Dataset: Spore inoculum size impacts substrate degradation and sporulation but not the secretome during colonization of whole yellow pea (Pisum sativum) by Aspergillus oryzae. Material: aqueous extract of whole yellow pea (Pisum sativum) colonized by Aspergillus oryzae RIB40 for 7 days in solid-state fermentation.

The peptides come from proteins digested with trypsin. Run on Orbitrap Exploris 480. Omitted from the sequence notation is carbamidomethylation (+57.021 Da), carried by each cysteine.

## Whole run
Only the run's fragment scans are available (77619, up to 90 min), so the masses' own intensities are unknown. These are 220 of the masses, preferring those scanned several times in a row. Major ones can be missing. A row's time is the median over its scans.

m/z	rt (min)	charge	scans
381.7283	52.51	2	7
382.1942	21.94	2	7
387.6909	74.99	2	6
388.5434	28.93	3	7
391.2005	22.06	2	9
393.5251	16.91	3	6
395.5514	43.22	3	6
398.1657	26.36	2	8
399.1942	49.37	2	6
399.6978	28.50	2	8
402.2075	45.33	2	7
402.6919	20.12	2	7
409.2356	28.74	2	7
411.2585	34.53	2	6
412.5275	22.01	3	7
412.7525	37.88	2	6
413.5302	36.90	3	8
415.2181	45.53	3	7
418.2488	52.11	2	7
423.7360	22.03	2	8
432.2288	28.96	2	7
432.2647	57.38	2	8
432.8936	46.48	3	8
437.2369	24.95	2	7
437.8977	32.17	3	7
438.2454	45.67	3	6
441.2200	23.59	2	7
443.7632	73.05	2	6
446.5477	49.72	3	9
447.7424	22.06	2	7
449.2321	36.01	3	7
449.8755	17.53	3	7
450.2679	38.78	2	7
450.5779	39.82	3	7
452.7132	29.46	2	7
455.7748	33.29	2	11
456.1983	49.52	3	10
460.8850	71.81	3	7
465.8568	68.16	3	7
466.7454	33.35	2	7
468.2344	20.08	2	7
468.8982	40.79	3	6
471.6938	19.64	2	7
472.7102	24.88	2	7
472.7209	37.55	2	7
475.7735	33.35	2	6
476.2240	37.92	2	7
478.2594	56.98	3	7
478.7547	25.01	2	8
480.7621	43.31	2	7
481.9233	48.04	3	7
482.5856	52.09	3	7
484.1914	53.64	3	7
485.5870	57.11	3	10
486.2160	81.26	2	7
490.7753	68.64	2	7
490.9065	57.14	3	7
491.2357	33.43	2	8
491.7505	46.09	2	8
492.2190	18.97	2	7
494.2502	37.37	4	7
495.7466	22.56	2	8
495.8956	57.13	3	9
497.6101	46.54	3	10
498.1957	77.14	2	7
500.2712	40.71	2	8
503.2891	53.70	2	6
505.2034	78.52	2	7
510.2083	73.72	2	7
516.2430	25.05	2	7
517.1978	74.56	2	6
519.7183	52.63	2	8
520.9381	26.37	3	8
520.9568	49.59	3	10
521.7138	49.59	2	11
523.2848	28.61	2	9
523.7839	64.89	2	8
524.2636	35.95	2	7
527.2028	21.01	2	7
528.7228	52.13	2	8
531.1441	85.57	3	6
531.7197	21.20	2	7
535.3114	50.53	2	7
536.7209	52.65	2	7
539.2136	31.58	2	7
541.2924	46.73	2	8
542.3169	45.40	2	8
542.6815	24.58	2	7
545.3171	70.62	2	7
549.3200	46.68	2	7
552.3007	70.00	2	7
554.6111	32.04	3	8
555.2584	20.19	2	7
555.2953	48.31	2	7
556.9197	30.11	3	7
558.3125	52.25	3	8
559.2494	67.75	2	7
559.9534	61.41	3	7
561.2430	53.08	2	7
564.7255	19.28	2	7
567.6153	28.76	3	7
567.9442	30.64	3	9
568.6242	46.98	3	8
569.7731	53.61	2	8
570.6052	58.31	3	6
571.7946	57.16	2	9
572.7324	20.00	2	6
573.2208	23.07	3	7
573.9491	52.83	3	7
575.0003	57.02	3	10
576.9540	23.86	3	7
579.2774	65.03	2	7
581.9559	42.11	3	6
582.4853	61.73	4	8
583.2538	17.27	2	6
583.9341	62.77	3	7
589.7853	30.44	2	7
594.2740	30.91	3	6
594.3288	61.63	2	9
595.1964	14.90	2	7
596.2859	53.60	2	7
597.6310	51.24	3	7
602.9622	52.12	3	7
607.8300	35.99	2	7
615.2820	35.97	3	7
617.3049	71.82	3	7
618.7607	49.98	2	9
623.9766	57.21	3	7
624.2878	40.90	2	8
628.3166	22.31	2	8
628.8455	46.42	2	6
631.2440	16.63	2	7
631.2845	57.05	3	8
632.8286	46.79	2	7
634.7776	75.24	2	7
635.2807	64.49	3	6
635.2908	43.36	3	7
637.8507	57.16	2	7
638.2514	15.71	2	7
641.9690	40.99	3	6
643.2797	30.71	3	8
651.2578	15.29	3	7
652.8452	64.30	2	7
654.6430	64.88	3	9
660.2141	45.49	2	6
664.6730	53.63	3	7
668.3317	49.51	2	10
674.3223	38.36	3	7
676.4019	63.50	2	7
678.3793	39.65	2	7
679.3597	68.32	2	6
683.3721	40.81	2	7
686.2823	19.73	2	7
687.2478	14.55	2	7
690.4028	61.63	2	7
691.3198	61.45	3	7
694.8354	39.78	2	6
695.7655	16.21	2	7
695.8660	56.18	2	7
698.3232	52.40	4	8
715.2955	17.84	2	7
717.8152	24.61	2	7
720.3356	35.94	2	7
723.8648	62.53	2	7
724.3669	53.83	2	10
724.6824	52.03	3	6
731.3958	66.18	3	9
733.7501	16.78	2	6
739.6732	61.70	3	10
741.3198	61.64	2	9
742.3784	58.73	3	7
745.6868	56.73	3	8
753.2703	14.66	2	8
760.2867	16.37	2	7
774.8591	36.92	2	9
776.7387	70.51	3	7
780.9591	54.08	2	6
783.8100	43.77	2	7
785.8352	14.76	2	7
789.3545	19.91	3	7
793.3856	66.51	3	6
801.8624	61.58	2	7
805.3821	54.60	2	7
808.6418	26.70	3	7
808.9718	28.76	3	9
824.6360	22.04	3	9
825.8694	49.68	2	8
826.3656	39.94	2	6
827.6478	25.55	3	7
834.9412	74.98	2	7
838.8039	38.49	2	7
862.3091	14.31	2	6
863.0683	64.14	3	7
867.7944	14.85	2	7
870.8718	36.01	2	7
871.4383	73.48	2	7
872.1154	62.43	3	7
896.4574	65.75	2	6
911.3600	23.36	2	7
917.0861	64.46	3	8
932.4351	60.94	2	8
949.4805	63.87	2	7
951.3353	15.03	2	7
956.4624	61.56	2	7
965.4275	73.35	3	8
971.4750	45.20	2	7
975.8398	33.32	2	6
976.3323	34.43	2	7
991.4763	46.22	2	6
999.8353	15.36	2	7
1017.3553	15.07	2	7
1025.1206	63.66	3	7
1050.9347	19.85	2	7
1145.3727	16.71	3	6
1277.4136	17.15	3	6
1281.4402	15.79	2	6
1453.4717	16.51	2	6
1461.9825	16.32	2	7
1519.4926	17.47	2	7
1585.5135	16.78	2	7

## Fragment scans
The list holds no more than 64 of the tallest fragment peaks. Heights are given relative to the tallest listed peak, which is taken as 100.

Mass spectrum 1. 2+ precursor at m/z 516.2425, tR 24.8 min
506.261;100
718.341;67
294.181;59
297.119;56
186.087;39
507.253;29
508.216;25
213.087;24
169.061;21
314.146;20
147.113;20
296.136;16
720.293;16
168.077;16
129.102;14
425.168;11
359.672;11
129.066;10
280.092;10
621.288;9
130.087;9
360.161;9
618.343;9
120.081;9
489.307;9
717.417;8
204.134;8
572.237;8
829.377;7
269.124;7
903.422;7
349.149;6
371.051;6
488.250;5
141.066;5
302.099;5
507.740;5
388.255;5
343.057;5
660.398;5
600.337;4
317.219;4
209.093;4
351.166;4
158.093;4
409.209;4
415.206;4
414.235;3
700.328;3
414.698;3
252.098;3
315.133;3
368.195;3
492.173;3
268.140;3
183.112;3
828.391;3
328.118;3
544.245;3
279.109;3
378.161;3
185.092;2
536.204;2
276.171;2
Call: QGQPDPDFK (near certain, 99%)
Protein: alkaline phosphatase (AO090012000725, Q2UC62)
Matched peaks:
506.261;100 y_4
718.341;67 y_6
294.181;59 y_2
297.119;56 b_3-NH3
186.087;39 b_2
507.253;29 ?
508.216;25 b_5-H2O
213.087;24 int. PD
169.061;21 b_2-NH3
314.146;20 b_3
147.113;20 y_1
296.136;16 b_3-H2O
720.293;16 b_7-H2O
168.077;16 b_2-H2O
129.102;14 y_1-H2O
425.168;11 int. PDPD
359.672;11 y_6++
129.066;10 ?
280.092;10 ?
621.288;9 y_5
130.087;9 y_1-NH3
360.161;9 ?
618.343;9 ?
120.081;9 imm(F)
489.307;9 ?
717.417;8 ?
204.134;8 ?
572.237;8 int. PDPDF
829.377;7 y_7-NH3
269.124;7 ?
903.422;7 y_8
349.149;6 ?
371.051;6 ?
488.250;5 y_4-H2O
141.066;5 ?
302.099;5 ?
507.740;5 ?
388.255;5 ?
343.057;5 ?
660.398;5 ?
600.337;4 ?
317.219;4 ?
209.093;4 ?
351.166;4 ?
158.093;4 a_2
409.209;4 y_3
415.206;4 ?
414.235;3 ?
700.328;3 y_6-H2O
414.698;3 y_7-H2O++
252.098;3 ?
315.133;3 ?
368.195;3 ?
492.173;3 ?
268.140;3 ?
183.112;3 ?
828.391;3 y_7-H2O
328.118;3 ?
544.245;3 ?
279.109;3 ?
378.161;3 ?
185.092;2 int. PD-CO
536.204;2 ?
276.171;2 y_2-H2O

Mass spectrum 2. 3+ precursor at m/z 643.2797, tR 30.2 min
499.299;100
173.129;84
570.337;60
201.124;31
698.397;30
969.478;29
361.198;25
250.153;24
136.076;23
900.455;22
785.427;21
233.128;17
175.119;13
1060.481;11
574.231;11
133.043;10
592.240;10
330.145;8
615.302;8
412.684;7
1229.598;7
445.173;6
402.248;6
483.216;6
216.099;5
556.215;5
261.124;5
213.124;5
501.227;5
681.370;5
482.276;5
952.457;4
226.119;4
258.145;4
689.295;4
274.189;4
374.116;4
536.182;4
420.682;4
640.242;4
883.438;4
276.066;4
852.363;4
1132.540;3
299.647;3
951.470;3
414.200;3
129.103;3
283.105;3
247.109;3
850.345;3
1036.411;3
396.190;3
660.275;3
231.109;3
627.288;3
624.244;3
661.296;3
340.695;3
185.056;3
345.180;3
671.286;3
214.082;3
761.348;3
Call: TVGSSCP[Oxidation]YCDSQAPQVR (likely, 65%); else anything else (long shot, 35%)
Protein: Glucoamylase (glaA, P36914), if the peptide is right
Matched peaks:
499.299;100 y_4
173.129;84 a_2
570.337;60 y_5
201.124;31 b_2
698.397;30 y_6
969.478;29 ?
361.198;25 ?
250.153;24 y_4++
136.076;23 imm(Y)
900.455;22 y_8
785.427;21 y_7
233.128;17 ?
175.119;13 y_1
1060.481;11 y_9
574.231;11 b_6-H2O
133.043;10 imm(C(cam))
592.240;10 b_6
330.145;8 ?
615.302;8 ?
412.684;7 ?
1229.598;7 ?
445.173;6 ?
402.248;6 y_3
483.216;6 ?
216.099;5 int. SQ
556.215;5 ?
261.124;5 ?
213.124;5 ?
501.227;5 ?
681.370;5 y_6-NH3
482.276;5 y_4-NH3
952.457;4 ?
226.119;4 int. PQ
258.145;4 b_3
689.295;4 ?
274.189;4 y_2
374.116;4 ?
536.182;4 ?
420.682;4 ?
640.242;4 ?
883.438;4 ?
276.066;4 int. CD
852.363;4 ?
1132.540;3 ?
299.647;3 ?
951.470;3 ?
414.200;3 b_5-H2O
129.103;3 ?
283.105;3 ?
247.109;3 ?
850.345;3 b_8-H2O
1036.411;3 ?
396.190;3 ?
660.275;3 ?
231.109;3 ?
627.288;3 ?
624.244;3 ?
661.296;3 ?
340.695;3 ?
185.056;3 ?
345.180;3 b_4
671.286;3 ?
214.082;3 ?
761.348;3 ?

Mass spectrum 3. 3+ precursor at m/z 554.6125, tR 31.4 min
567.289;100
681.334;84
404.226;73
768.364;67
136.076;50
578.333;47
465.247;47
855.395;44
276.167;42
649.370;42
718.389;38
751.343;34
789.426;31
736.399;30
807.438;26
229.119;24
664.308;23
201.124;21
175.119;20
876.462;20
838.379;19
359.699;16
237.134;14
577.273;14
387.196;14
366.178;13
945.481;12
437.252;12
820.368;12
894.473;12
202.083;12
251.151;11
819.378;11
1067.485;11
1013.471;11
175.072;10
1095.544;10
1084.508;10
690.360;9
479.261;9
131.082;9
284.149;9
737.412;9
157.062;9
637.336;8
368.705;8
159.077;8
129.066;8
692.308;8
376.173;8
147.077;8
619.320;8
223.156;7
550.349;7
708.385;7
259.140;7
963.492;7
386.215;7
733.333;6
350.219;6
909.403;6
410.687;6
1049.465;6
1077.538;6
Call: VEVHIASASSNYQTR (near certain, 99%)
Protein: DNA, SC003 (AO090003000935, Q2UK66)
Matched peaks:
567.289;100 y_4
681.334;84 y_5
404.226;73 y_3
768.364;67 y_6
136.076;50 imm(Y)
578.333;47 b_5
465.247;47 b_4
855.395;44 y_7
276.167;42 y_2
649.370;42 b_6
718.389;38 b_7-H2O
751.343;34 y_6-NH3
789.426;31 b_8-H2O
736.399;30 b_7
807.438;26 b_8
229.119;24 b_2
664.308;23 y_5-NH3
201.124;21 a_2
175.119;20 y_1
876.462;20 b_9-H2O
838.379;19 y_7-NH3
359.699;16 b_7-H2O++
237.134;14 int. VH
577.273;14 ?
387.196;14 y_3-NH3
366.178;13 int. EVH
945.481;12 ?
437.252;12 a_4
820.368;12 ?
894.473;12 b_9
202.083;12 int. SN
251.151;11 int. HI
819.378;11 ?
1067.485;11 y_10-NH3
1013.471;11 y_9
175.072;10 int. SS
1095.544;10 b_11
1084.508;10 y_10
690.360;9 ?
479.261;9 int. EVHI
131.082;9 int. AS-CO
284.149;9 y_4++
737.412;9 ?
157.062;9 int. SS-H2O
637.336;8 ?
368.705;8 b_7++
159.077;8 int. AS
129.066;8 ?
692.308;8 ?
376.173;8 y_6-NH3++
147.077;8 int. SS-CO
619.320;8 ?
223.156;7 int. HI-CO
550.349;7 ?
708.385;7 ?
259.140;7 y_2-NH3
963.492;7 b_10-H2O
386.215;7 y_3-H2O
733.333;6 ?
350.219;6 int. VHI
909.403;6 y_8-NH3
410.687;6 ?
1049.465;6 ?
1077.538;6 b_11-H2O

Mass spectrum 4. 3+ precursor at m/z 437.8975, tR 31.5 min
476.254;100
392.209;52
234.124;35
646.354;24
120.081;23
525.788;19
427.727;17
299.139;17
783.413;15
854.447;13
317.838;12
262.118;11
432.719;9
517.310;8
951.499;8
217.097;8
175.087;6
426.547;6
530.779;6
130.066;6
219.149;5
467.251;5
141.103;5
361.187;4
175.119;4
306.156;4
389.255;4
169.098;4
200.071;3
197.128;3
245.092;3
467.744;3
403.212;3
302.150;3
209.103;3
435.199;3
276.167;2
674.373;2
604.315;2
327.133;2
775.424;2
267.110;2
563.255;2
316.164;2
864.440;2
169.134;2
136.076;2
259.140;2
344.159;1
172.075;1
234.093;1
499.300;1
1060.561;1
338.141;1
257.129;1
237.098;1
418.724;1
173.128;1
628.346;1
Call: NFVPAHEQITR (near certain, 99%)
Protein: Formate dehydrogenase (AO090701000046, Q2U9F8)
Matched peaks:
476.254;100 y_8++
392.209;52 y_6++
234.124;35 a_2
646.354;24 y_5
120.081;23 imm(F)
525.788;19 y_9++
427.727;17 y_7++
299.139;17 ?
783.413;15 y_6
854.447;13 y_7
317.838;12 y_8+++
262.118;11 b_2
432.719;9 ?
517.310;8 y_4
951.499;8 y_8
217.097;8 ?
175.087;6 ?
426.547;6 ?
530.779;6 ?
130.066;6 ?
219.149;5 ?
467.251;5 y_8-H2O++
141.103;5 int. PA-CO
361.187;4 b_3
175.119;4 y_1
306.156;4 int. PAH
389.255;4 y_3
169.098;4 int. PA
200.071;3 ?
197.128;3 int. VP
245.092;3 b_2-NH3
467.744;3 y_8-NH3++
403.212;3 ?
302.150;3 ?
209.103;3 int. AH
435.199;3 int. PAHE
276.167;2 y_2
674.373;2 ?
604.315;2 ?
327.133;2 ?
775.424;2 ?
267.110;2 int. HE
563.255;2 int. PAHEQ
316.164;2 ?
864.440;2 ?
169.134;2 int. VP-CO
136.076;2 ?
259.140;2 y_2-NH3
344.159;1 b_3-NH3
172.075;1 ?
234.093;1 ?
499.300;1 y_4-H2O
1060.561;1 ?
338.141;1 ?
257.129;1 ?
237.098;1 ?
418.724;1 y_7-H2O++
173.128;1 ?
628.346;1 y_5-H2O

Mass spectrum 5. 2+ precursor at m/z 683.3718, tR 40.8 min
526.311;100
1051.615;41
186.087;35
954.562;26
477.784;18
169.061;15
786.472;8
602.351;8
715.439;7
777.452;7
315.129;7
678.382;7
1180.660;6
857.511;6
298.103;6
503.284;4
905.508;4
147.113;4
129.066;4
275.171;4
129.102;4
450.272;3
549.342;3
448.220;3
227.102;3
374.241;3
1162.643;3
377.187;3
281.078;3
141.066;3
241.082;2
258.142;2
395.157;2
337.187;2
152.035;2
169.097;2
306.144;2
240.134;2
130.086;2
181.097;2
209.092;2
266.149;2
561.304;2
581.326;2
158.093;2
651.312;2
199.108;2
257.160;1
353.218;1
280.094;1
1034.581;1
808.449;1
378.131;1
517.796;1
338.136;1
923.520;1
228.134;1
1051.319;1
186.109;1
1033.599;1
Call: GQEPPAAIVEVQK (near certain, 99%)
Protein: DNA, SC102 (AO090102000079, Q2UB76)
Matched peaks:
526.311;100 y_10++
1051.615;41 y_10
186.087;35 b_2
954.562;26 y_9
477.784;18 y_9++
169.061;15 b_2-NH3
786.472;8 y_7
602.351;8 y_5
715.439;7 y_6
777.452;7 ?
315.129;7 b_3
678.382;7 ?
1180.660;6 y_11
857.511;6 y_8
298.103;6 b_3-NH3
503.284;4 y_4
905.508;4 ?
147.113;4 y_1
129.066;4 ?
275.171;4 y_2
129.102;4 y_1-H2O
450.272;3 int. PPAAI
549.342;3 int. PPAAIV
448.220;3 ?
227.102;3 int. EP
374.241;3 y_3
1162.643;3 y_11-H2O
377.187;3 ?
281.078;3 ?
141.066;3 ?
241.082;2 ?
258.142;2 y_2-NH3
395.157;2 b_4-NH3
337.187;2 int. PPAA
152.035;2 ?
169.097;2 int. PA
306.144;2 ?
240.134;2 int. PAA
130.086;2 y_1-NH3
181.097;2 ?
209.092;2 int. EP-H2O
266.149;2 int. PPA
561.304;2 ?
581.326;2 int. PAAIVE
158.093;2 a_2
651.312;2 b_7
199.108;2 int. EP-CO
257.160;1 y_2-H2O
353.218;1 int. PAAI
280.094;1 ?
1034.581;1 y_10-NH3
808.449;1 ?
378.131;1 ?
517.796;1 y_10-NH3++
338.136;1 ?
923.520;1 ?
228.134;1 int. VQ
1051.319;1 ?
186.109;1 ?
1033.599;1 y_10-H2O

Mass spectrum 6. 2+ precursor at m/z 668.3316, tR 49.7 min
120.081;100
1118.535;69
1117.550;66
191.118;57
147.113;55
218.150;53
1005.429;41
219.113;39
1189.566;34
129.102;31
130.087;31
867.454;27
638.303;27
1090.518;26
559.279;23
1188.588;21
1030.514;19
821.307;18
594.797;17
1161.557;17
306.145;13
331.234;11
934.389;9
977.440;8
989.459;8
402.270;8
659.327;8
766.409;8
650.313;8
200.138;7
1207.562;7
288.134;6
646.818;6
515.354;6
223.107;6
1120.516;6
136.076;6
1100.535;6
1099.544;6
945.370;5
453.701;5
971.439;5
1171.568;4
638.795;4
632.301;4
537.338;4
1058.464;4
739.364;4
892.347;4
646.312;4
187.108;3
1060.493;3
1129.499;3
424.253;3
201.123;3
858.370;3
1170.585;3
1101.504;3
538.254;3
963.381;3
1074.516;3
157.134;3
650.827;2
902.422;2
Call: FASYTNDIALAK with a sodium ion in place of a proton (+21.982 Da) (unlocalised) (very likely, 90%)
Protein: Alpha-amylase A type-3 (amy3, P0C1B4) (or a close relative)
Matched peaks:
120.081;100 imm(F)
1118.535;69 ?
1117.550;66 y_10
191.118;57 a_2
147.113;55 y_1
218.150;53 y_2
1005.429;41 b_9
219.113;39 b_2
1189.566;34 ?
129.102;31 y_1-H2O
130.087;31 y_1-NH3
867.454;27 y_8
638.303;27 ?
1090.518;26 ?
559.279;23 y_10++
1188.588;21 y_11
1030.514;19 y_9
821.307;18 b_7
594.797;17 y_11++
1161.557;17 ?
306.145;13 b_3
331.234;11 y_3
934.389;9 b_8
977.440;8 a_9
989.459;8 ?
402.270;8 y_4
659.327;8 prec-H2O++
766.409;8 y_7
650.313;8 ?
200.138;7 y_2-H2O
1207.562;7 ?
288.134;6 b_3-H2O
646.818;6 ?
515.354;6 y_5
223.107;6 ?
1120.516;6 ?
136.076;6 imm(Y)
1100.535;6 ?
1099.544;6 y_10-H2O
945.370;5 ?
453.701;5 ?
971.439;5 ?
1171.568;4 y_11-NH3
638.795;4 ?
632.301;4 ?
537.338;4 ?
1058.464;4 ?
739.364;4 ?
892.347;4 ?
646.312;4 ?
187.108;3 ?
1060.493;3 ?
1129.499;3 ?
424.253;3 ?
201.123;3 y_2-NH3
858.370;3 ?
1170.585;3 y_11-H2O
1101.504;3 ?
538.254;3 ?
963.381;3 ?
1074.516;3 ?
157.134;3 ?
650.827;2 ?
902.422;2 ?

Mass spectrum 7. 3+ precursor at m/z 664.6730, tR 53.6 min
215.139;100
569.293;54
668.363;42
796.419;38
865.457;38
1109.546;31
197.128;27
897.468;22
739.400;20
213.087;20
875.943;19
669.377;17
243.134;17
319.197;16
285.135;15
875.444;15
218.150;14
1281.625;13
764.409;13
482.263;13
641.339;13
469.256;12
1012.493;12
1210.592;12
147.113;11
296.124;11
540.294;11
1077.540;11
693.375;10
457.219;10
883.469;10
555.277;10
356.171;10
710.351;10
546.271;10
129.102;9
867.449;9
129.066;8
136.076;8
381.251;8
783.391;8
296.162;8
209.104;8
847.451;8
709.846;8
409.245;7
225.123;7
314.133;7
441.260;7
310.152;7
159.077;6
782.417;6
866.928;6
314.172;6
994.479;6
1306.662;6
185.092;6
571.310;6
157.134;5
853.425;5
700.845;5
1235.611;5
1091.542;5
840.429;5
Call: EIAIFHATPDTGAVSYTAK (near certain, 99%)
Protein: DNA, SC038 (AO090038000504, Q2U2C8)
Matched peaks:
215.139;100 a_2
569.293;54 y_5
668.363;42 y_6
796.419;38 y_8
865.457;38 b_8-H2O
1109.546;31 y_11
197.128;27 ?
897.468;22 y_9
739.400;20 y_7
213.087;20 int. PD
875.943;19 y_17++ iso1
669.377;17 ?
243.134;17 b_2
319.197;16 y_3
285.135;15 int. FH
875.444;15 y_17++
218.150;14 y_2
1281.625;13 y_13
764.409;13 b_7-H2O
482.263;13 y_4
641.339;13 ?
469.256;12 int. AIFH
1012.493;12 y_10
1210.592;12 y_12
147.113;11 y_1
296.124;11 int. TPD-H2O
540.294;11 ?
1077.540;11 b_10-H2O
693.375;10 b_6-H2O
457.219;10 int. FHAT
883.469;10 b_8
555.277;10 y_11++
356.171;10 int. FHA
710.351;10 y_14++ iso1
546.271;10 y_11-H2O++
129.102;9 y_1-H2O
867.449;9 ?
129.066;8 int. GA
136.076;8 imm(Y)
381.251;8 ?
783.391;8 y_15++
296.162;8 b_3-H2O
209.104;8 int. HA
847.451;8 ?
709.846;8 y_14++
409.245;7 b_4-H2O
225.123;7 b_2-H2O
314.133;7 int. TPD
441.260;7 ?
310.152;7 int. HAT
159.077;6 int. TG
782.417;6 b_7
866.928;6 y_17-NH3++
314.172;6 b_3
994.479;6 y_10-H2O
1306.662;6 ?
185.092;6 int. PD-CO
571.310;6 ?
157.134;5 ?
853.425;5 ?
700.845;5 y_14-H2O++
1235.611;5 b_12-H2O
1091.542;5 y_11-H2O
840.429;5 ?

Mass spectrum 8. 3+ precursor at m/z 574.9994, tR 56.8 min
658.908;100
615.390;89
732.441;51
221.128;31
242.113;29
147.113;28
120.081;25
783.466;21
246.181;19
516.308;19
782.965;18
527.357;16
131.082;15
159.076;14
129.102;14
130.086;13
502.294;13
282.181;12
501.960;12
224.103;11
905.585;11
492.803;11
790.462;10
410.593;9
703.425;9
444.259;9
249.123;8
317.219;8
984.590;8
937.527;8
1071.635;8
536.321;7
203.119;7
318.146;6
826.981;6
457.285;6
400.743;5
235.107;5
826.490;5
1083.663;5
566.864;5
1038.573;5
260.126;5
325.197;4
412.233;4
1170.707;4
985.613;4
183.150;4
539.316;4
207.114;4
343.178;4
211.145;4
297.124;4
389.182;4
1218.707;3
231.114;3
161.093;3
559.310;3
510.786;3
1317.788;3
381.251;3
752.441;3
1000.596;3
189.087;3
Call: ASTFSPARPPALPLAVK (near certain, 99%)
Protein: Glutaminase A (gtaA, Q2U4L7)
Matched peaks:
658.908;100 y_13++
615.390;89 y_12++
732.441;51 y_14++
221.128;31 int. TF-CO
242.113;29 b_3-H2O
147.113;28 y_1
120.081;25 imm(F)
783.466;21 y_15++ iso1
246.181;19 y_2
516.308;19 ?
782.965;18 y_15++
527.357;16 y_5
131.082;15 a_2
159.076;14 b_2
129.102;14 y_1-H2O
130.086;13 y_1-NH3
502.294;13 ?
282.181;12 int. PAL
501.960;12 ?
224.103;11 ?
905.585;11 y_9
492.803;11 ?
790.462;10 ?
410.593;9 ?
703.425;9 ?
444.259;9 ?
249.123;8 int. TF
317.219;8 y_3
984.590;8 ?
937.527;8 ?
1071.635;8 ?
536.321;7 ?
203.119;7 ?
318.146;6 ?
826.981;6 ?
457.285;6 ?
400.743;5 ?
235.107;5 int. FS
826.490;5 ?
1083.663;5 ?
566.864;5 y_11++
1038.573;5 ?
260.126;5 b_3
325.197;4 int. PAR
412.233;4 int. SPAR
1170.707;4 ?
985.613;4 ?
183.150;4 int. LP-CO
539.316;4 ?
207.114;4 int. FS-CO
343.178;4 ?
211.145;4 int. LP
297.124;4 ?
389.182;4 b_4-H2O
1218.707;3 ?
231.114;3 int. TF-H2O
161.093;3 int. ST-CO
559.310;3 ?
510.786;3 ?
1317.788;3 ?
381.251;3 int. PLAV
752.441;3 ?
1000.596;3 ?
189.087;3 int. ST

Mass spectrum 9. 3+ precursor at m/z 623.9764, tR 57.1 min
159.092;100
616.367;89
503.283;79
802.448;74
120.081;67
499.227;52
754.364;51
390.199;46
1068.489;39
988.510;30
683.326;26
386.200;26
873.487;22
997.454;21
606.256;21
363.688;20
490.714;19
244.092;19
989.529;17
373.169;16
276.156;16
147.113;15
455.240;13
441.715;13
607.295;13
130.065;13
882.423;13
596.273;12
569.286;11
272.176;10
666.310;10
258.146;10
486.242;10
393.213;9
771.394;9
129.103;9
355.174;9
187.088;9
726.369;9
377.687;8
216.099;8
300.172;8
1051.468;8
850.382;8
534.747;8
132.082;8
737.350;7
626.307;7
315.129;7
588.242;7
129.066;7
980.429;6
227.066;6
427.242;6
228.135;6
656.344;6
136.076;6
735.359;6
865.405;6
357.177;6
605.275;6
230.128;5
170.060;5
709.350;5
Call: FGLHNGGAQDAWLLNEK (near certain, 99%)
Protein: DNA, SC005 (AO090005001347, Q2UQ90)
Matched peaks:
159.092;100 imm(W)
616.367;89 y_5
503.283;79 y_4
802.448;74 y_6
120.081;67 imm(F)
499.227;52 b_10++
754.364;51 b_8
390.199;46 y_3
1068.489;39 b_11
988.510;30 y_8
683.326;26 b_7
386.200;26 ?
873.487;22 y_7
997.454;21 b_10
606.256;21 ?
363.688;20 ?
490.714;19 b_10-NH3++
244.092;19 int. QD
989.529;17 ?
373.169;16 y_3-NH3
276.156;16 y_2
147.113;15 y_1
455.240;13 b_4
441.715;13 b_9++
607.295;13 ?
130.065;13 ?
882.423;13 b_9
596.273;12 ?
569.286;11 b_5
272.176;10 ?
666.310;10 ?
258.146;10 y_2-H2O
486.242;10 y_8-NH3++
393.213;9 y_6-NH3++
771.394;9 ?
129.103;9 y_1-H2O
355.174;9 ?
187.088;9 b_2-H2O
726.369;9 a_8
377.687;8 b_8++
216.099;8 int. QD-CO
300.172;8 b_3-H2O
1051.468;8 b_11-NH3
850.382;8 ?
534.747;8 b_11++
132.082;8 ?
737.350;7 ?
626.307;7 b_6
315.129;7 int. AQD
588.242;7 ?
129.066;7 int. GA
980.429;6 b_10-NH3
227.066;6 ?
427.242;6 a_4
228.135;6 int. LN
656.344;6 ?
136.076;6 ?
735.359;6 ?
865.405;6 b_9-NH3
357.177;6 int. LNE
605.275;6 ?
230.128;5 ?
170.060;5 ?
709.350;5 ?

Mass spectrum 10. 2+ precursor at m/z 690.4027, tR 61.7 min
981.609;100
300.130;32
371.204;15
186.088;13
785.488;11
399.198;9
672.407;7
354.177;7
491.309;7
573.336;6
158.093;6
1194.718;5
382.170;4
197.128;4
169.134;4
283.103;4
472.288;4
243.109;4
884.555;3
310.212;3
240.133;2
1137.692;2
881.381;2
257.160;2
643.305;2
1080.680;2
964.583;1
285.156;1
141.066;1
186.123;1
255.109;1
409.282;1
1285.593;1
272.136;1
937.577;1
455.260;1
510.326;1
Call: NAGGVPVLVTPLSR (near certain, 99%)
Protein: DNA, SC102 (AO090102000092, Q2UB64)
Matched peaks:
981.609;100 y_9
300.130;32 b_4
371.204;15 a_5
186.088;13 b_2
785.488;11 y_7
399.198;9 b_5
672.407;7 y_6
354.177;7 ?
491.309;7 y_9++
573.336;6 y_5
158.093;6 a_2
1194.718;5 y_12
382.170;4 b_5-NH3
197.128;4 int. VP
169.134;4 int. VP-CO
283.103;4 b_4-NH3
472.288;4 y_4
243.109;4 b_3
884.555;3 y_8
310.212;3 int. PVL
240.133;2 ?
1137.692;2 y_11
881.381;2 ?
257.160;2 ?
643.305;2 ?
1080.680;2 y_10
964.583;1 y_9-NH3
285.156;1 int. AGGV
141.066;1 ?
186.123;1 ?
255.109;1 ?
409.282;1 int. VPVL
1285.593;1 ?
272.136;1 a_4
937.577;1 ?
455.260;1 y_4-NH3
510.326;1 int. PVLVT

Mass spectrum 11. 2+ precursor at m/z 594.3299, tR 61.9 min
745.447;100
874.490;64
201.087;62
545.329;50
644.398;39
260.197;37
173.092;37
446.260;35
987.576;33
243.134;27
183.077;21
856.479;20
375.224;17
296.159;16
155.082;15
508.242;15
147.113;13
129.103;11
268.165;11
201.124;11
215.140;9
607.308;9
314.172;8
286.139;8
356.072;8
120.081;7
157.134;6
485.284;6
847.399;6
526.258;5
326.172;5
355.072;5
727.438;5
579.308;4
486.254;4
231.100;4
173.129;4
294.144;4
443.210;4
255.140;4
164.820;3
Call: EALETVVADLK (near certain, 99%)
Protein: DNA, SC111 (AO090701000867, Q2U7E8)
Matched peaks:
745.447;100 y_7
874.490;64 y_8
201.087;62 b_2
545.329;50 y_5
644.398;39 y_6
260.197;37 y_2
173.092;37 a_2
446.260;35 y_4
987.576;33 y_9
243.134;27 int. LE
183.077;21 b_2-H2O
856.479;20 y_8-H2O
375.224;17 y_3
296.159;16 b_3-H2O
155.082;15 ?
508.242;15 ?
147.113;13 y_1
129.103;11 y_1-H2O
268.165;11 ?
201.124;11 int. TV
215.140;9 int. LE-CO
607.308;9 ?
314.172;8 b_3
286.139;8 int. VAD
356.072;8 ?
120.081;7 ?
157.134;6 ?
485.284;6 y_9-H2O++
847.399;6 ?
526.258;5 ?
326.172;5 ?
355.072;5 ?
727.438;5 y_7-H2O
579.308;4 ?
486.254;4 ?
231.100;4 int. ET
173.129;4 int. TV-CO
294.144;4 ?
443.210;4 b_4
255.140;4 ?
164.820;3 ?

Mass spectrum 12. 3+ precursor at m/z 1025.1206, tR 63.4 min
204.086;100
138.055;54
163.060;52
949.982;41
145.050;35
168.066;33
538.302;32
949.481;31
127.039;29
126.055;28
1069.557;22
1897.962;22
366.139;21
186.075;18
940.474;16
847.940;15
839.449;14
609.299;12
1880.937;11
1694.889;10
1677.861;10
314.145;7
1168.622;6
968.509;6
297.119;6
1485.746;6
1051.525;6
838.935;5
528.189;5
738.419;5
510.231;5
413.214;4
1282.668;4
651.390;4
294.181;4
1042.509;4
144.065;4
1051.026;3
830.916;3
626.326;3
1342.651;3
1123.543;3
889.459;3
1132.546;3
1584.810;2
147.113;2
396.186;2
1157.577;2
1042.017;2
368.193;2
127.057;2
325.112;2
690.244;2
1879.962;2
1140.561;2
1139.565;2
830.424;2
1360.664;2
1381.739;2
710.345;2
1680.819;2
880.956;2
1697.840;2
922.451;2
Call: QGQVN[Glycan:HexNAc2Hex6]VTETSLPFFK (very likely, 90%)
Protein: glucan 1,4-alpha-glucosidase (AO090003000321, Q2ULP9)
Matched peaks:
204.086;100 ox HexNAc
138.055;54 ox HexNAc fragment
163.060;52 ?
949.982;41 Y1++ iso1
145.050;35 ?
168.066;33 ox HexNAc-2H2O
538.302;32 y_4
949.481;31 Y1++
127.039;29 ?
126.055;28 ?
1069.557;22 y_9
1897.962;22 Y1
366.139;21 ox HexHexNAc
186.075;18 ox HexNAc-H2O
940.474;16 ?
847.940;15 Y0++
839.449;14 ?
609.299;12 b_6-NH3
1880.937;11 ?
1694.889;10 Y0
1677.861;10 ?
314.145;7 b_3
1168.622;6 y_10
968.509;6 y_8
297.119;6 b_3-NH3
1485.746;6 ?
1051.525;6 Y2++ iso1
838.935;5 ?
528.189;5 ox Hex2HexNAc
738.419;5 y_6
510.231;5 b_5-NH3
413.214;4 b_4
1282.668;4 y_11
651.390;4 y_5
294.181;4 y_2
1042.509;4 ?
144.065;4 ox HexNAc fragment
1051.026;3 Y2++
830.916;3 ?
626.326;3 b_6
1342.651;3 ?
1123.543;3 ?
889.459;3 ?
1132.546;3 ?
1584.810;2 ?
147.113;2 y_1
396.186;2 b_4-NH3
1157.577;2 b_11
1042.017;2 ?
368.193;2 ?
127.057;2 ?
325.112;2 ?
690.244;2 ?
1879.962;2 ?
1140.561;2 b_11-NH3
1139.565;2 b_11-H2O
830.424;2 ?
1360.664;2 ?
1381.739;2 y_12
710.345;2 b_7-NH3
1680.819;2 ?
880.956;2 ?
1697.840;2 ?
922.451;2 ?

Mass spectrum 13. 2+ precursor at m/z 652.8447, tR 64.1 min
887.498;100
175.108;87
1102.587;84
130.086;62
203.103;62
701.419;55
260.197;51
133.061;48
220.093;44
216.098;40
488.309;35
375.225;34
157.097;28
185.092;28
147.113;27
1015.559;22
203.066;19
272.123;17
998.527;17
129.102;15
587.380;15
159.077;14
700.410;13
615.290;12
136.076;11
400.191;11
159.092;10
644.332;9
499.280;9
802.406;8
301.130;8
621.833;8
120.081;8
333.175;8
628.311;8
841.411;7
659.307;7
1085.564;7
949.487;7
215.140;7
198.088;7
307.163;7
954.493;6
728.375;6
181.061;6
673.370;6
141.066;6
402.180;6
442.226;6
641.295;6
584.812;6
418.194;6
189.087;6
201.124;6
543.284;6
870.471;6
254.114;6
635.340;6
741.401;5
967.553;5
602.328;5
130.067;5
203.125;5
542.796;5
Call: TTSQWNVLDLK (near certain, 99%)
Protein: Dipeptidyl-peptidase 5 (AO090011000795-A, Q9Y8E3)
Matched peaks:
887.498;100 y_7
175.108;87 a_2
1102.587;84 y_9
130.086;62 y_1-NH3
203.103;62 b_2
701.419;55 y_6
260.197;51 y_2
133.061;48 ?
220.093;44 ?
216.098;40 int. SQ
488.309;35 y_4
375.225;34 y_3
157.097;28 ?
185.092;28 b_2-H2O
147.113;27 y_1
1015.559;22 y_8
203.066;19 ?
272.123;17 b_3-H2O
998.527;17 y_8-NH3
129.102;15 y_1-H2O
587.380;15 y_5
159.077;14 ?
700.410;13 ?
615.290;12 ?
136.076;11 ?
400.191;11 ?
159.092;10 imm(W)
644.332;9 prec-NH3++
499.280;9 y_8-H2O++
802.406;8 ?
301.130;8 int. WN
621.833;8 ?
120.081;8 ?
333.175;8 ?
628.311;8 ?
841.411;7 ?
659.307;7 ?
1085.564;7 y_9-NH3
949.487;7 ?
215.140;7 ?
198.088;7 int. SQ-H2O
307.163;7 ?
954.493;6 ?
728.375;6 ?
181.061;6 ?
673.370;6 ?
141.066;6 ?
402.180;6 int. SQW
442.226;6 ?
641.295;6 ?
584.812;6 ?
418.194;6 b_4
189.087;6 int. TS
201.124;6 ?
543.284;6 y_9-NH3++
870.471;6 y_7-NH3
254.114;6 ?
635.340;6 ?
741.401;5 ?
967.553;5 ?
602.328;5 y_10++
130.067;5 ?
203.125;5 ?
542.796;5 y_9-H2O++

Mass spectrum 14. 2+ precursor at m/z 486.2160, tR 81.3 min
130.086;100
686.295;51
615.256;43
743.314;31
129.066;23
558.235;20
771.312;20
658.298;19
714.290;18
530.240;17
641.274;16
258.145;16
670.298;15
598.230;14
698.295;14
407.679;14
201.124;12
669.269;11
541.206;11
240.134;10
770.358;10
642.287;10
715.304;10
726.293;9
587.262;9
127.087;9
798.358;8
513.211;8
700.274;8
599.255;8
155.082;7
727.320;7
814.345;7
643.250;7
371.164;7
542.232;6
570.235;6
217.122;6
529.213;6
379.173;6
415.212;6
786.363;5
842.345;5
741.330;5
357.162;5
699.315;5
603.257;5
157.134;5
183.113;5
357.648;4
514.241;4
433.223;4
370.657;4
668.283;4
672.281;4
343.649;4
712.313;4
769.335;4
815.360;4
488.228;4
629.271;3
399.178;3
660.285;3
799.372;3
Call: LSGDCYTR (very likely, 90%)
Protein: DNA, SC010 (AO090010000104, Q2TXK8)
Matched peaks:
130.086;100 ?
686.295;51 ?
615.256;43 ?
743.314;31 ?
129.066;23 ?
558.235;20 ?
771.312;20 y_6
658.298;19 ?
714.290;18 y_5
530.240;17 ?
641.274;16 ?
258.145;16 b_3
670.298;15 ?
598.230;14 ?
698.295;14 ?
407.679;14 ?
201.124;12 b_2
669.269;11 ?
541.206;11 ?
240.134;10 b_3-H2O
770.358;10 ?
642.287;10 ?
715.304;10 ?
726.293;9 ?
587.262;9 ?
127.087;9 ?
798.358;8 ?
513.211;8 ?
700.274;8 ?
599.255;8 y_4
155.082;7 ?
727.320;7 ?
814.345;7 ?
643.250;7 ?
371.164;7 ?
542.232;6 ?
570.235;6 ?
217.122;6 ?
529.213;6 ?
379.173;6 ?
415.212;6 ?
786.363;5 ?
842.345;5 ?
741.330;5 ?
357.162;5 ?
699.315;5 ?
603.257;5 ?
157.134;5 ?
183.113;5 b_2-H2O
357.648;4 y_5++
514.241;4 ?
433.223;4 ?
370.657;4 ?
668.283;4 ?
672.281;4 ?
343.649;4 ?
712.313;4 ?
769.335;4 ?
815.360;4 ?
488.228;4 ?
629.271;3 ?
399.178;3 ?
660.285;3 ?
799.372;3 ?

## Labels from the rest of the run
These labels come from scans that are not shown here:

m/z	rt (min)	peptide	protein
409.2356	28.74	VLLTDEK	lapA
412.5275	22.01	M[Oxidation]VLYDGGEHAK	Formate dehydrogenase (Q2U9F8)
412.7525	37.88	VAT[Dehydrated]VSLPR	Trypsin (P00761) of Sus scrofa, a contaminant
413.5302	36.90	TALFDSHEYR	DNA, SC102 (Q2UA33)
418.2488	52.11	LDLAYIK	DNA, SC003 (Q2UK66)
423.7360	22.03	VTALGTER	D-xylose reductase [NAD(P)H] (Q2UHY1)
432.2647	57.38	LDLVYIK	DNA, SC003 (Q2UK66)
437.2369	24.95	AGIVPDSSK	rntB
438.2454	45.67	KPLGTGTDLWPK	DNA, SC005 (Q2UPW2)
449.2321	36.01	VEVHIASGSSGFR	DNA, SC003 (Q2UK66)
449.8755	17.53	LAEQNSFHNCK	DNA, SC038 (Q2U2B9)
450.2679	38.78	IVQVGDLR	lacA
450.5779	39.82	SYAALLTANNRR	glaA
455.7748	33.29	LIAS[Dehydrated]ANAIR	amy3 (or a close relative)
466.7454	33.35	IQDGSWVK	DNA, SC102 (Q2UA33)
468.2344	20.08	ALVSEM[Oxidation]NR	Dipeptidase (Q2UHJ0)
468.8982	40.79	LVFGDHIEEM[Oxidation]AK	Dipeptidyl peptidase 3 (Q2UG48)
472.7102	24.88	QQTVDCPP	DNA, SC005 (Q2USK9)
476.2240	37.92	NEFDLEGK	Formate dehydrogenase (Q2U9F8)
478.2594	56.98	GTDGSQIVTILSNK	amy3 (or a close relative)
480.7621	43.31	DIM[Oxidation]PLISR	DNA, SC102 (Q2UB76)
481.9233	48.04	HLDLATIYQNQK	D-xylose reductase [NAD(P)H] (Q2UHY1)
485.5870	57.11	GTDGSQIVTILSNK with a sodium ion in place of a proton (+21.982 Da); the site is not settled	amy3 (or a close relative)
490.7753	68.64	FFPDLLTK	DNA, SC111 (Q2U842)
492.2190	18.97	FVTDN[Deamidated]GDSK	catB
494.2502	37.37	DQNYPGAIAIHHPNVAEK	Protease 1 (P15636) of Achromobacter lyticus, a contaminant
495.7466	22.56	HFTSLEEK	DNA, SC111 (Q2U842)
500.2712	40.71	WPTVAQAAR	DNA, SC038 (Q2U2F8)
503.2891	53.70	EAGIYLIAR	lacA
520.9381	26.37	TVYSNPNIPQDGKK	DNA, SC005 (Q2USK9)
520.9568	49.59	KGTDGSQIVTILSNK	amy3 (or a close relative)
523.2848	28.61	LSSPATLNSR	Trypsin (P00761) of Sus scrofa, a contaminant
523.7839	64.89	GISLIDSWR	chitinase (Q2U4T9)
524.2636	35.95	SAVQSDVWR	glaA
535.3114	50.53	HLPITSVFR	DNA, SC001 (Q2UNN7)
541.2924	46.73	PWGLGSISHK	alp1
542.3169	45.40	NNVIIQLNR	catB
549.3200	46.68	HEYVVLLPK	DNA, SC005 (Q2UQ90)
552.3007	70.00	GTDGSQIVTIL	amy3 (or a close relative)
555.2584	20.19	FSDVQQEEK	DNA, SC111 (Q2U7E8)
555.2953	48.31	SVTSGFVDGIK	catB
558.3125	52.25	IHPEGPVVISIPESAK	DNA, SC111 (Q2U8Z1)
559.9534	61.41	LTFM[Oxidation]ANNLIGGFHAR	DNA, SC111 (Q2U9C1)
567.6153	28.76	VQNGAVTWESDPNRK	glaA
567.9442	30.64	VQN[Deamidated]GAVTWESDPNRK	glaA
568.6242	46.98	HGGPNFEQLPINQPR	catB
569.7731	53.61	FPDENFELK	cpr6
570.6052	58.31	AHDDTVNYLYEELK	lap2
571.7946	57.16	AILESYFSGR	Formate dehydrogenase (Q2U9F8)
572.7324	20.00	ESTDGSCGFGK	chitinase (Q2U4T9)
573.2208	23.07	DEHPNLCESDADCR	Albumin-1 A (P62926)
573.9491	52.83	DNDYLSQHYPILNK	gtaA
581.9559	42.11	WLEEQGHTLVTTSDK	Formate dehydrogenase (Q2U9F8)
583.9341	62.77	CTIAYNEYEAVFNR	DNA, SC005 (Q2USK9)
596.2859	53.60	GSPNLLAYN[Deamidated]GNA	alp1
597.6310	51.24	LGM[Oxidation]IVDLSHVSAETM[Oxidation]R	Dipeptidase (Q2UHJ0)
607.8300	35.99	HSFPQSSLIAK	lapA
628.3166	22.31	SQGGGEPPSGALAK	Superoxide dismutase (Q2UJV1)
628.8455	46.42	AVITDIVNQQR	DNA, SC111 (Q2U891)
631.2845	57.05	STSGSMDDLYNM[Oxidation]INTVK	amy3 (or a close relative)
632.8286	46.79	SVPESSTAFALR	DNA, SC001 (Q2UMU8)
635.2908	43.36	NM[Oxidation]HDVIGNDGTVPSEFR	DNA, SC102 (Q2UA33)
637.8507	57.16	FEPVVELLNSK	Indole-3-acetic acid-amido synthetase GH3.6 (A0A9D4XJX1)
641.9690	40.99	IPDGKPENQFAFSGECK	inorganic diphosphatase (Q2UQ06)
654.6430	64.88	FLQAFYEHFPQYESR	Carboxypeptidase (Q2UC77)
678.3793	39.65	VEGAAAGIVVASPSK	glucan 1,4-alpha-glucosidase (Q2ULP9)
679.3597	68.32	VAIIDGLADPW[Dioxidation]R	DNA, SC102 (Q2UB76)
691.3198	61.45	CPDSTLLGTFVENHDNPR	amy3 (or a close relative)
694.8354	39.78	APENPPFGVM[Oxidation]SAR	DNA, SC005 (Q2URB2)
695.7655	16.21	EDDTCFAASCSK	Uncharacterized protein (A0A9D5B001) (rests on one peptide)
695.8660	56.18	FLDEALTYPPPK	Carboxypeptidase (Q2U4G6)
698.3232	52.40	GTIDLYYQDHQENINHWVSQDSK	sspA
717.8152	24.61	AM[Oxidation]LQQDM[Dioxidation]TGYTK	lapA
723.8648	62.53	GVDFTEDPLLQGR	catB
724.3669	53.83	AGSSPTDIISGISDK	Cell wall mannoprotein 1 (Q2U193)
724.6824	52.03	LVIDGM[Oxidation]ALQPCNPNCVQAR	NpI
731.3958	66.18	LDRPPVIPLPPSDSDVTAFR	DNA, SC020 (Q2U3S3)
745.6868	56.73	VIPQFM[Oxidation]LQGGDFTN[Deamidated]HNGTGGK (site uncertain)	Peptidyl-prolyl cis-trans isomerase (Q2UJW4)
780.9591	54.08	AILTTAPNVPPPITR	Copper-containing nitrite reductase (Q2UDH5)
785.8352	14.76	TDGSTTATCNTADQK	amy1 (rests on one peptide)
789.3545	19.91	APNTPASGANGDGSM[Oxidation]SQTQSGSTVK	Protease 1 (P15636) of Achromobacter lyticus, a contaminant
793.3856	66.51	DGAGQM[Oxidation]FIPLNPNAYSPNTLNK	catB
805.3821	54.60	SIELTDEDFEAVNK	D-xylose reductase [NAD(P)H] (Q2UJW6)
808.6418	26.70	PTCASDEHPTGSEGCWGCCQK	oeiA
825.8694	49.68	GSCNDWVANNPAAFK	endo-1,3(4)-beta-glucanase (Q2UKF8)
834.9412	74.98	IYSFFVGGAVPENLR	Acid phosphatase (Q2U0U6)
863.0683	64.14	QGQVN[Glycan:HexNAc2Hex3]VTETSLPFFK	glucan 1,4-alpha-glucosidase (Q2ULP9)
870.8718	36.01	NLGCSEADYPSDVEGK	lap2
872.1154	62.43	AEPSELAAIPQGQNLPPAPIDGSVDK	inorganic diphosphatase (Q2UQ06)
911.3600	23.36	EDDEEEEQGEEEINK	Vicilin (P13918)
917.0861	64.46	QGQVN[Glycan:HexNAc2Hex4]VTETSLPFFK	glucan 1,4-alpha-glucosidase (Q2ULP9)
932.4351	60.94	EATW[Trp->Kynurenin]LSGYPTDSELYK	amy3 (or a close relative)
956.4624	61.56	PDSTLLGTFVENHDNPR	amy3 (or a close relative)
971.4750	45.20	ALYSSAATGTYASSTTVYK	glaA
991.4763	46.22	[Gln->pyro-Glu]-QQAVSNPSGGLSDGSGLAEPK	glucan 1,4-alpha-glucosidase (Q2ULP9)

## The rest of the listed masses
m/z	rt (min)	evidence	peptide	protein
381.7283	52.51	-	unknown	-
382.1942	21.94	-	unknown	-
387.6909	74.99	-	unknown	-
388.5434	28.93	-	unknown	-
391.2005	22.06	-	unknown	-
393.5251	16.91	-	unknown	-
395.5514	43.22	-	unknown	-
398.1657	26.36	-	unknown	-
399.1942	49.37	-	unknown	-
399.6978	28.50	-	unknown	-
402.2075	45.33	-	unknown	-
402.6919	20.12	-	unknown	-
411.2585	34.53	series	probably a PEG-type polymer or detergent, one of a series with steps of C2H4O	-
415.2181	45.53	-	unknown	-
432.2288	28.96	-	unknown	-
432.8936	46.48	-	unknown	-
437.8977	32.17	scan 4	NFVPAHEQITR	Formate dehydrogenase (Q2U9F8)
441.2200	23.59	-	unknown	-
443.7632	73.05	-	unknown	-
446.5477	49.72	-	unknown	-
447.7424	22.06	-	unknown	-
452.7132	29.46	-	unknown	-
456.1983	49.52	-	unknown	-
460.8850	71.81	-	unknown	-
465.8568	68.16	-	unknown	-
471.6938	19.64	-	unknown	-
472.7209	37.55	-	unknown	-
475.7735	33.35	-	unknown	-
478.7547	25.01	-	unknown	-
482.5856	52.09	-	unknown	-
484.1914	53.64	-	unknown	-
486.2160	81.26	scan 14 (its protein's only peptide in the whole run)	LSGDCYTR	DNA, SC010 (Q2TXK8) (rests on one peptide)
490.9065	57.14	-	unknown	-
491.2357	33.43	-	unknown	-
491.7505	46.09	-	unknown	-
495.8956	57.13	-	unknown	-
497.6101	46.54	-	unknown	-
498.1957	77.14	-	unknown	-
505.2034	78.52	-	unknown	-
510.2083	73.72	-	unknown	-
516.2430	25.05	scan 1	QGQPDPDFK	alkaline phosphatase (Q2UC62)
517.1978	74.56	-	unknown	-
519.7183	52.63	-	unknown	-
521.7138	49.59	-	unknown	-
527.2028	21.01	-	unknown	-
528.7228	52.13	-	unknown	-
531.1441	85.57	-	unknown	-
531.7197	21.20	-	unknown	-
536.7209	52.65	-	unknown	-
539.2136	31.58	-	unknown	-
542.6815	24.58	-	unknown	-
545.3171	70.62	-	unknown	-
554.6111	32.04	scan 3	VEVHIASASSNYQTR	DNA, SC003 (Q2UK66)
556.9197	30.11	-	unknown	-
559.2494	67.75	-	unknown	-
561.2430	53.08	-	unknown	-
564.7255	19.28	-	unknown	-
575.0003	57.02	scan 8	ASTFSPARPPALPLAVK	gtaA
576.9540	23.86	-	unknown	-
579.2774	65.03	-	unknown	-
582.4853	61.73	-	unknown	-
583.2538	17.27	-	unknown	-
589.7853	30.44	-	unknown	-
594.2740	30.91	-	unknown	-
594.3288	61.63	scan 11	EALETVVADLK	DNA, SC111 (Q2U7E8)
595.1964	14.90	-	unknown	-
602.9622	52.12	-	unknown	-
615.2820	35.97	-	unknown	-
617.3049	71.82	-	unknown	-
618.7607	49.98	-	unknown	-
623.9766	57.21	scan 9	FGLHNGGAQDAWLLNEK	DNA, SC005 (Q2UQ90)
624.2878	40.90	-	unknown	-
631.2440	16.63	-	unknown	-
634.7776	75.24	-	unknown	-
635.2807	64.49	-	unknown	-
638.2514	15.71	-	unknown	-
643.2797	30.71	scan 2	TVGSSCP[Oxidation]YCDSQAPQVR (uncertain)	glaA, if the peptide is right
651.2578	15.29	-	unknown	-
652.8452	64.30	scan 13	TTSQWNVLDLK	AO090011000795-A
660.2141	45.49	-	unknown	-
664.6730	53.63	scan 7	EIAIFHATPDTGAVSYTAK	DNA, SC038 (Q2U2C8)
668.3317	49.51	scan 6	FASYTNDIALAK + a sodium ion in place of a proton (+21.982 Da) (site open)	amy3 (or a close relative)
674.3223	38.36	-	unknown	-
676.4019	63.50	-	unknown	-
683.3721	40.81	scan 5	GQEPPAAIVEVQK	DNA, SC102 (Q2UB76)
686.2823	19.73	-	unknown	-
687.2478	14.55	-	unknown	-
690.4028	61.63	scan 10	NAGGVPVLVTPLSR	DNA, SC102 (Q2UB64)
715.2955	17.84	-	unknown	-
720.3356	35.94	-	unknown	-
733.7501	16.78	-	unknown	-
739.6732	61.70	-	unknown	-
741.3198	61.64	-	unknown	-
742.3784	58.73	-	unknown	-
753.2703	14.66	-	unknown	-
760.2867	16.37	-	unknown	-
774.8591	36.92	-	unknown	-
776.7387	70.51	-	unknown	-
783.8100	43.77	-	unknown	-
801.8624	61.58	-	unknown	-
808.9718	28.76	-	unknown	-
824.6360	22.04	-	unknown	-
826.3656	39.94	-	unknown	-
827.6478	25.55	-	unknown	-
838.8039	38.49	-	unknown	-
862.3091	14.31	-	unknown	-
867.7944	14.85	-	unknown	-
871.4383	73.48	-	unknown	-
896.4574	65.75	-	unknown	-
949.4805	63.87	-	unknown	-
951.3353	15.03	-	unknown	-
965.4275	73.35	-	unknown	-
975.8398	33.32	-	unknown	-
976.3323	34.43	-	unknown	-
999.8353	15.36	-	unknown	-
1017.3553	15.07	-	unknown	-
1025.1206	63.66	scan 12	QGQVN[Glycan:HexNAc2Hex6]VTETSLPFFK	glucan 1,4-alpha-glucosidase (Q2ULP9)
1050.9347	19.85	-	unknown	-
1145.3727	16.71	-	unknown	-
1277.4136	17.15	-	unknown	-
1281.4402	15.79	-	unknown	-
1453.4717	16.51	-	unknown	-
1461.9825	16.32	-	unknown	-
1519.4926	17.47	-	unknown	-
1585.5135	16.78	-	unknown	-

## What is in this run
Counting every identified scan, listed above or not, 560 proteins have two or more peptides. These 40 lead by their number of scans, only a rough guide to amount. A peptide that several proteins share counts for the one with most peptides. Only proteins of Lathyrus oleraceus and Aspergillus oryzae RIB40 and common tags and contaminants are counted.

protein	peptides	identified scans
Alpha-amylase A type-3 (amy3, P0C1B4)	84	1546
glucan 1,4-alpha-glucosidase (AO090003000321, Q2ULP9)	94	663
SspA (sspA, C5H8J4)	80	363
Glucoamylase (glaA, P36914)	66	325
Catalase B (catB, Q877A8)	57	325
DNA, SC005 (AO090005000386, Q2USK9)	45	244
Alkaline protease 1 (alp1, P12547)	35	204
Cell wall mannoprotein 1 (AO090023000804, Q2UGK8)	39	176
Formate dehydrogenase (AO090701000046, Q2U9F8)	46	140
Superoxide dismutase [Cu-Zn] (sodC, Q877B5)	27	112
Trypsin (P00761, Sus scrofa), a common contaminant	19	111
Dipeptidase (AO090023000428, Q2UHJ0)	34	104
Cell wall mannoprotein 1 (AO090011000119, Q2U193)	26	101
Probable beta-glucosidase A (bglA, Q2UUD6)	33	100
Acid phosphatase (AO090011000300, Q2U0U6)	27	97
Inactive AA13 family lytic polysaccharide monooxygenase (AA13, Q2U8Y3)	29	95
5-methyltetrahydropteroyltriglutamate--homocysteine S-methyltransferase (AO090023000837, Q2UGH7)	50	91
DNA, SC005 (AO090005001484, Q2UPW2)	33	91
DNA, SC111 (AO090701000238, Q2U8Z1)	22	89
Dipeptidyl-peptidase 5 (AO090011000795-A, Q9Y8E3)	37	88
Beta-galactosidase A (lacA, Q2UCU3)	33	84
DNA, SC005 (AO090005000254, Q2USX2)	30	84
Carboxypeptidase (AO090012000706, Q2UC77)	30	80
alkaline phosphatase (AO090012000725, Q2UC62)	29	79
DNA, SC111 (AO090701000867, Q2U7E8)	21	78
DNA, SC003 (AO090003000935, Q2UK66)	21	77
Protease 1 (P15636, Achromobacter lyticus), a common contaminant	15	76
2,3-bisphosphoglycerate-independent phosphoglycerate mutase (AO090005001300, Q2UQD0)	30	74
chitinase (AO090020000207, Q2U4T9)	25	74
probable leucine aminopeptidase 2 (lap2, Q2ULM2)	24	73
DNA, SC038 (AO090038000471, Q2U2F8)	29	71
D-xylose reductase [NAD(P)H] (AO090003001045, Q2UJW6)	21	70
DNA, SC012 (AO090012000708, Q2UC76)	19	70
tripeptidyl-peptidase II (AO090011000235, Q2U0Z5)	31	69
D-xylose reductase [NAD(P)H] (AO090023000264, Q2UHY1)	29	69
Beta-hexosaminidase (AO090005000639, Q2URY6)	22	69
Extracellular metalloproteinase NpI (NpI, Q2U1G7)	23	67
Leucine aminopeptidase A (lapA, Q2U1F3)	17	67
AsorizinA (oeiA, A0A0H5BJN0)	22	66
DNA, SC005 (AO090005001347, Q2UQ90)	19	64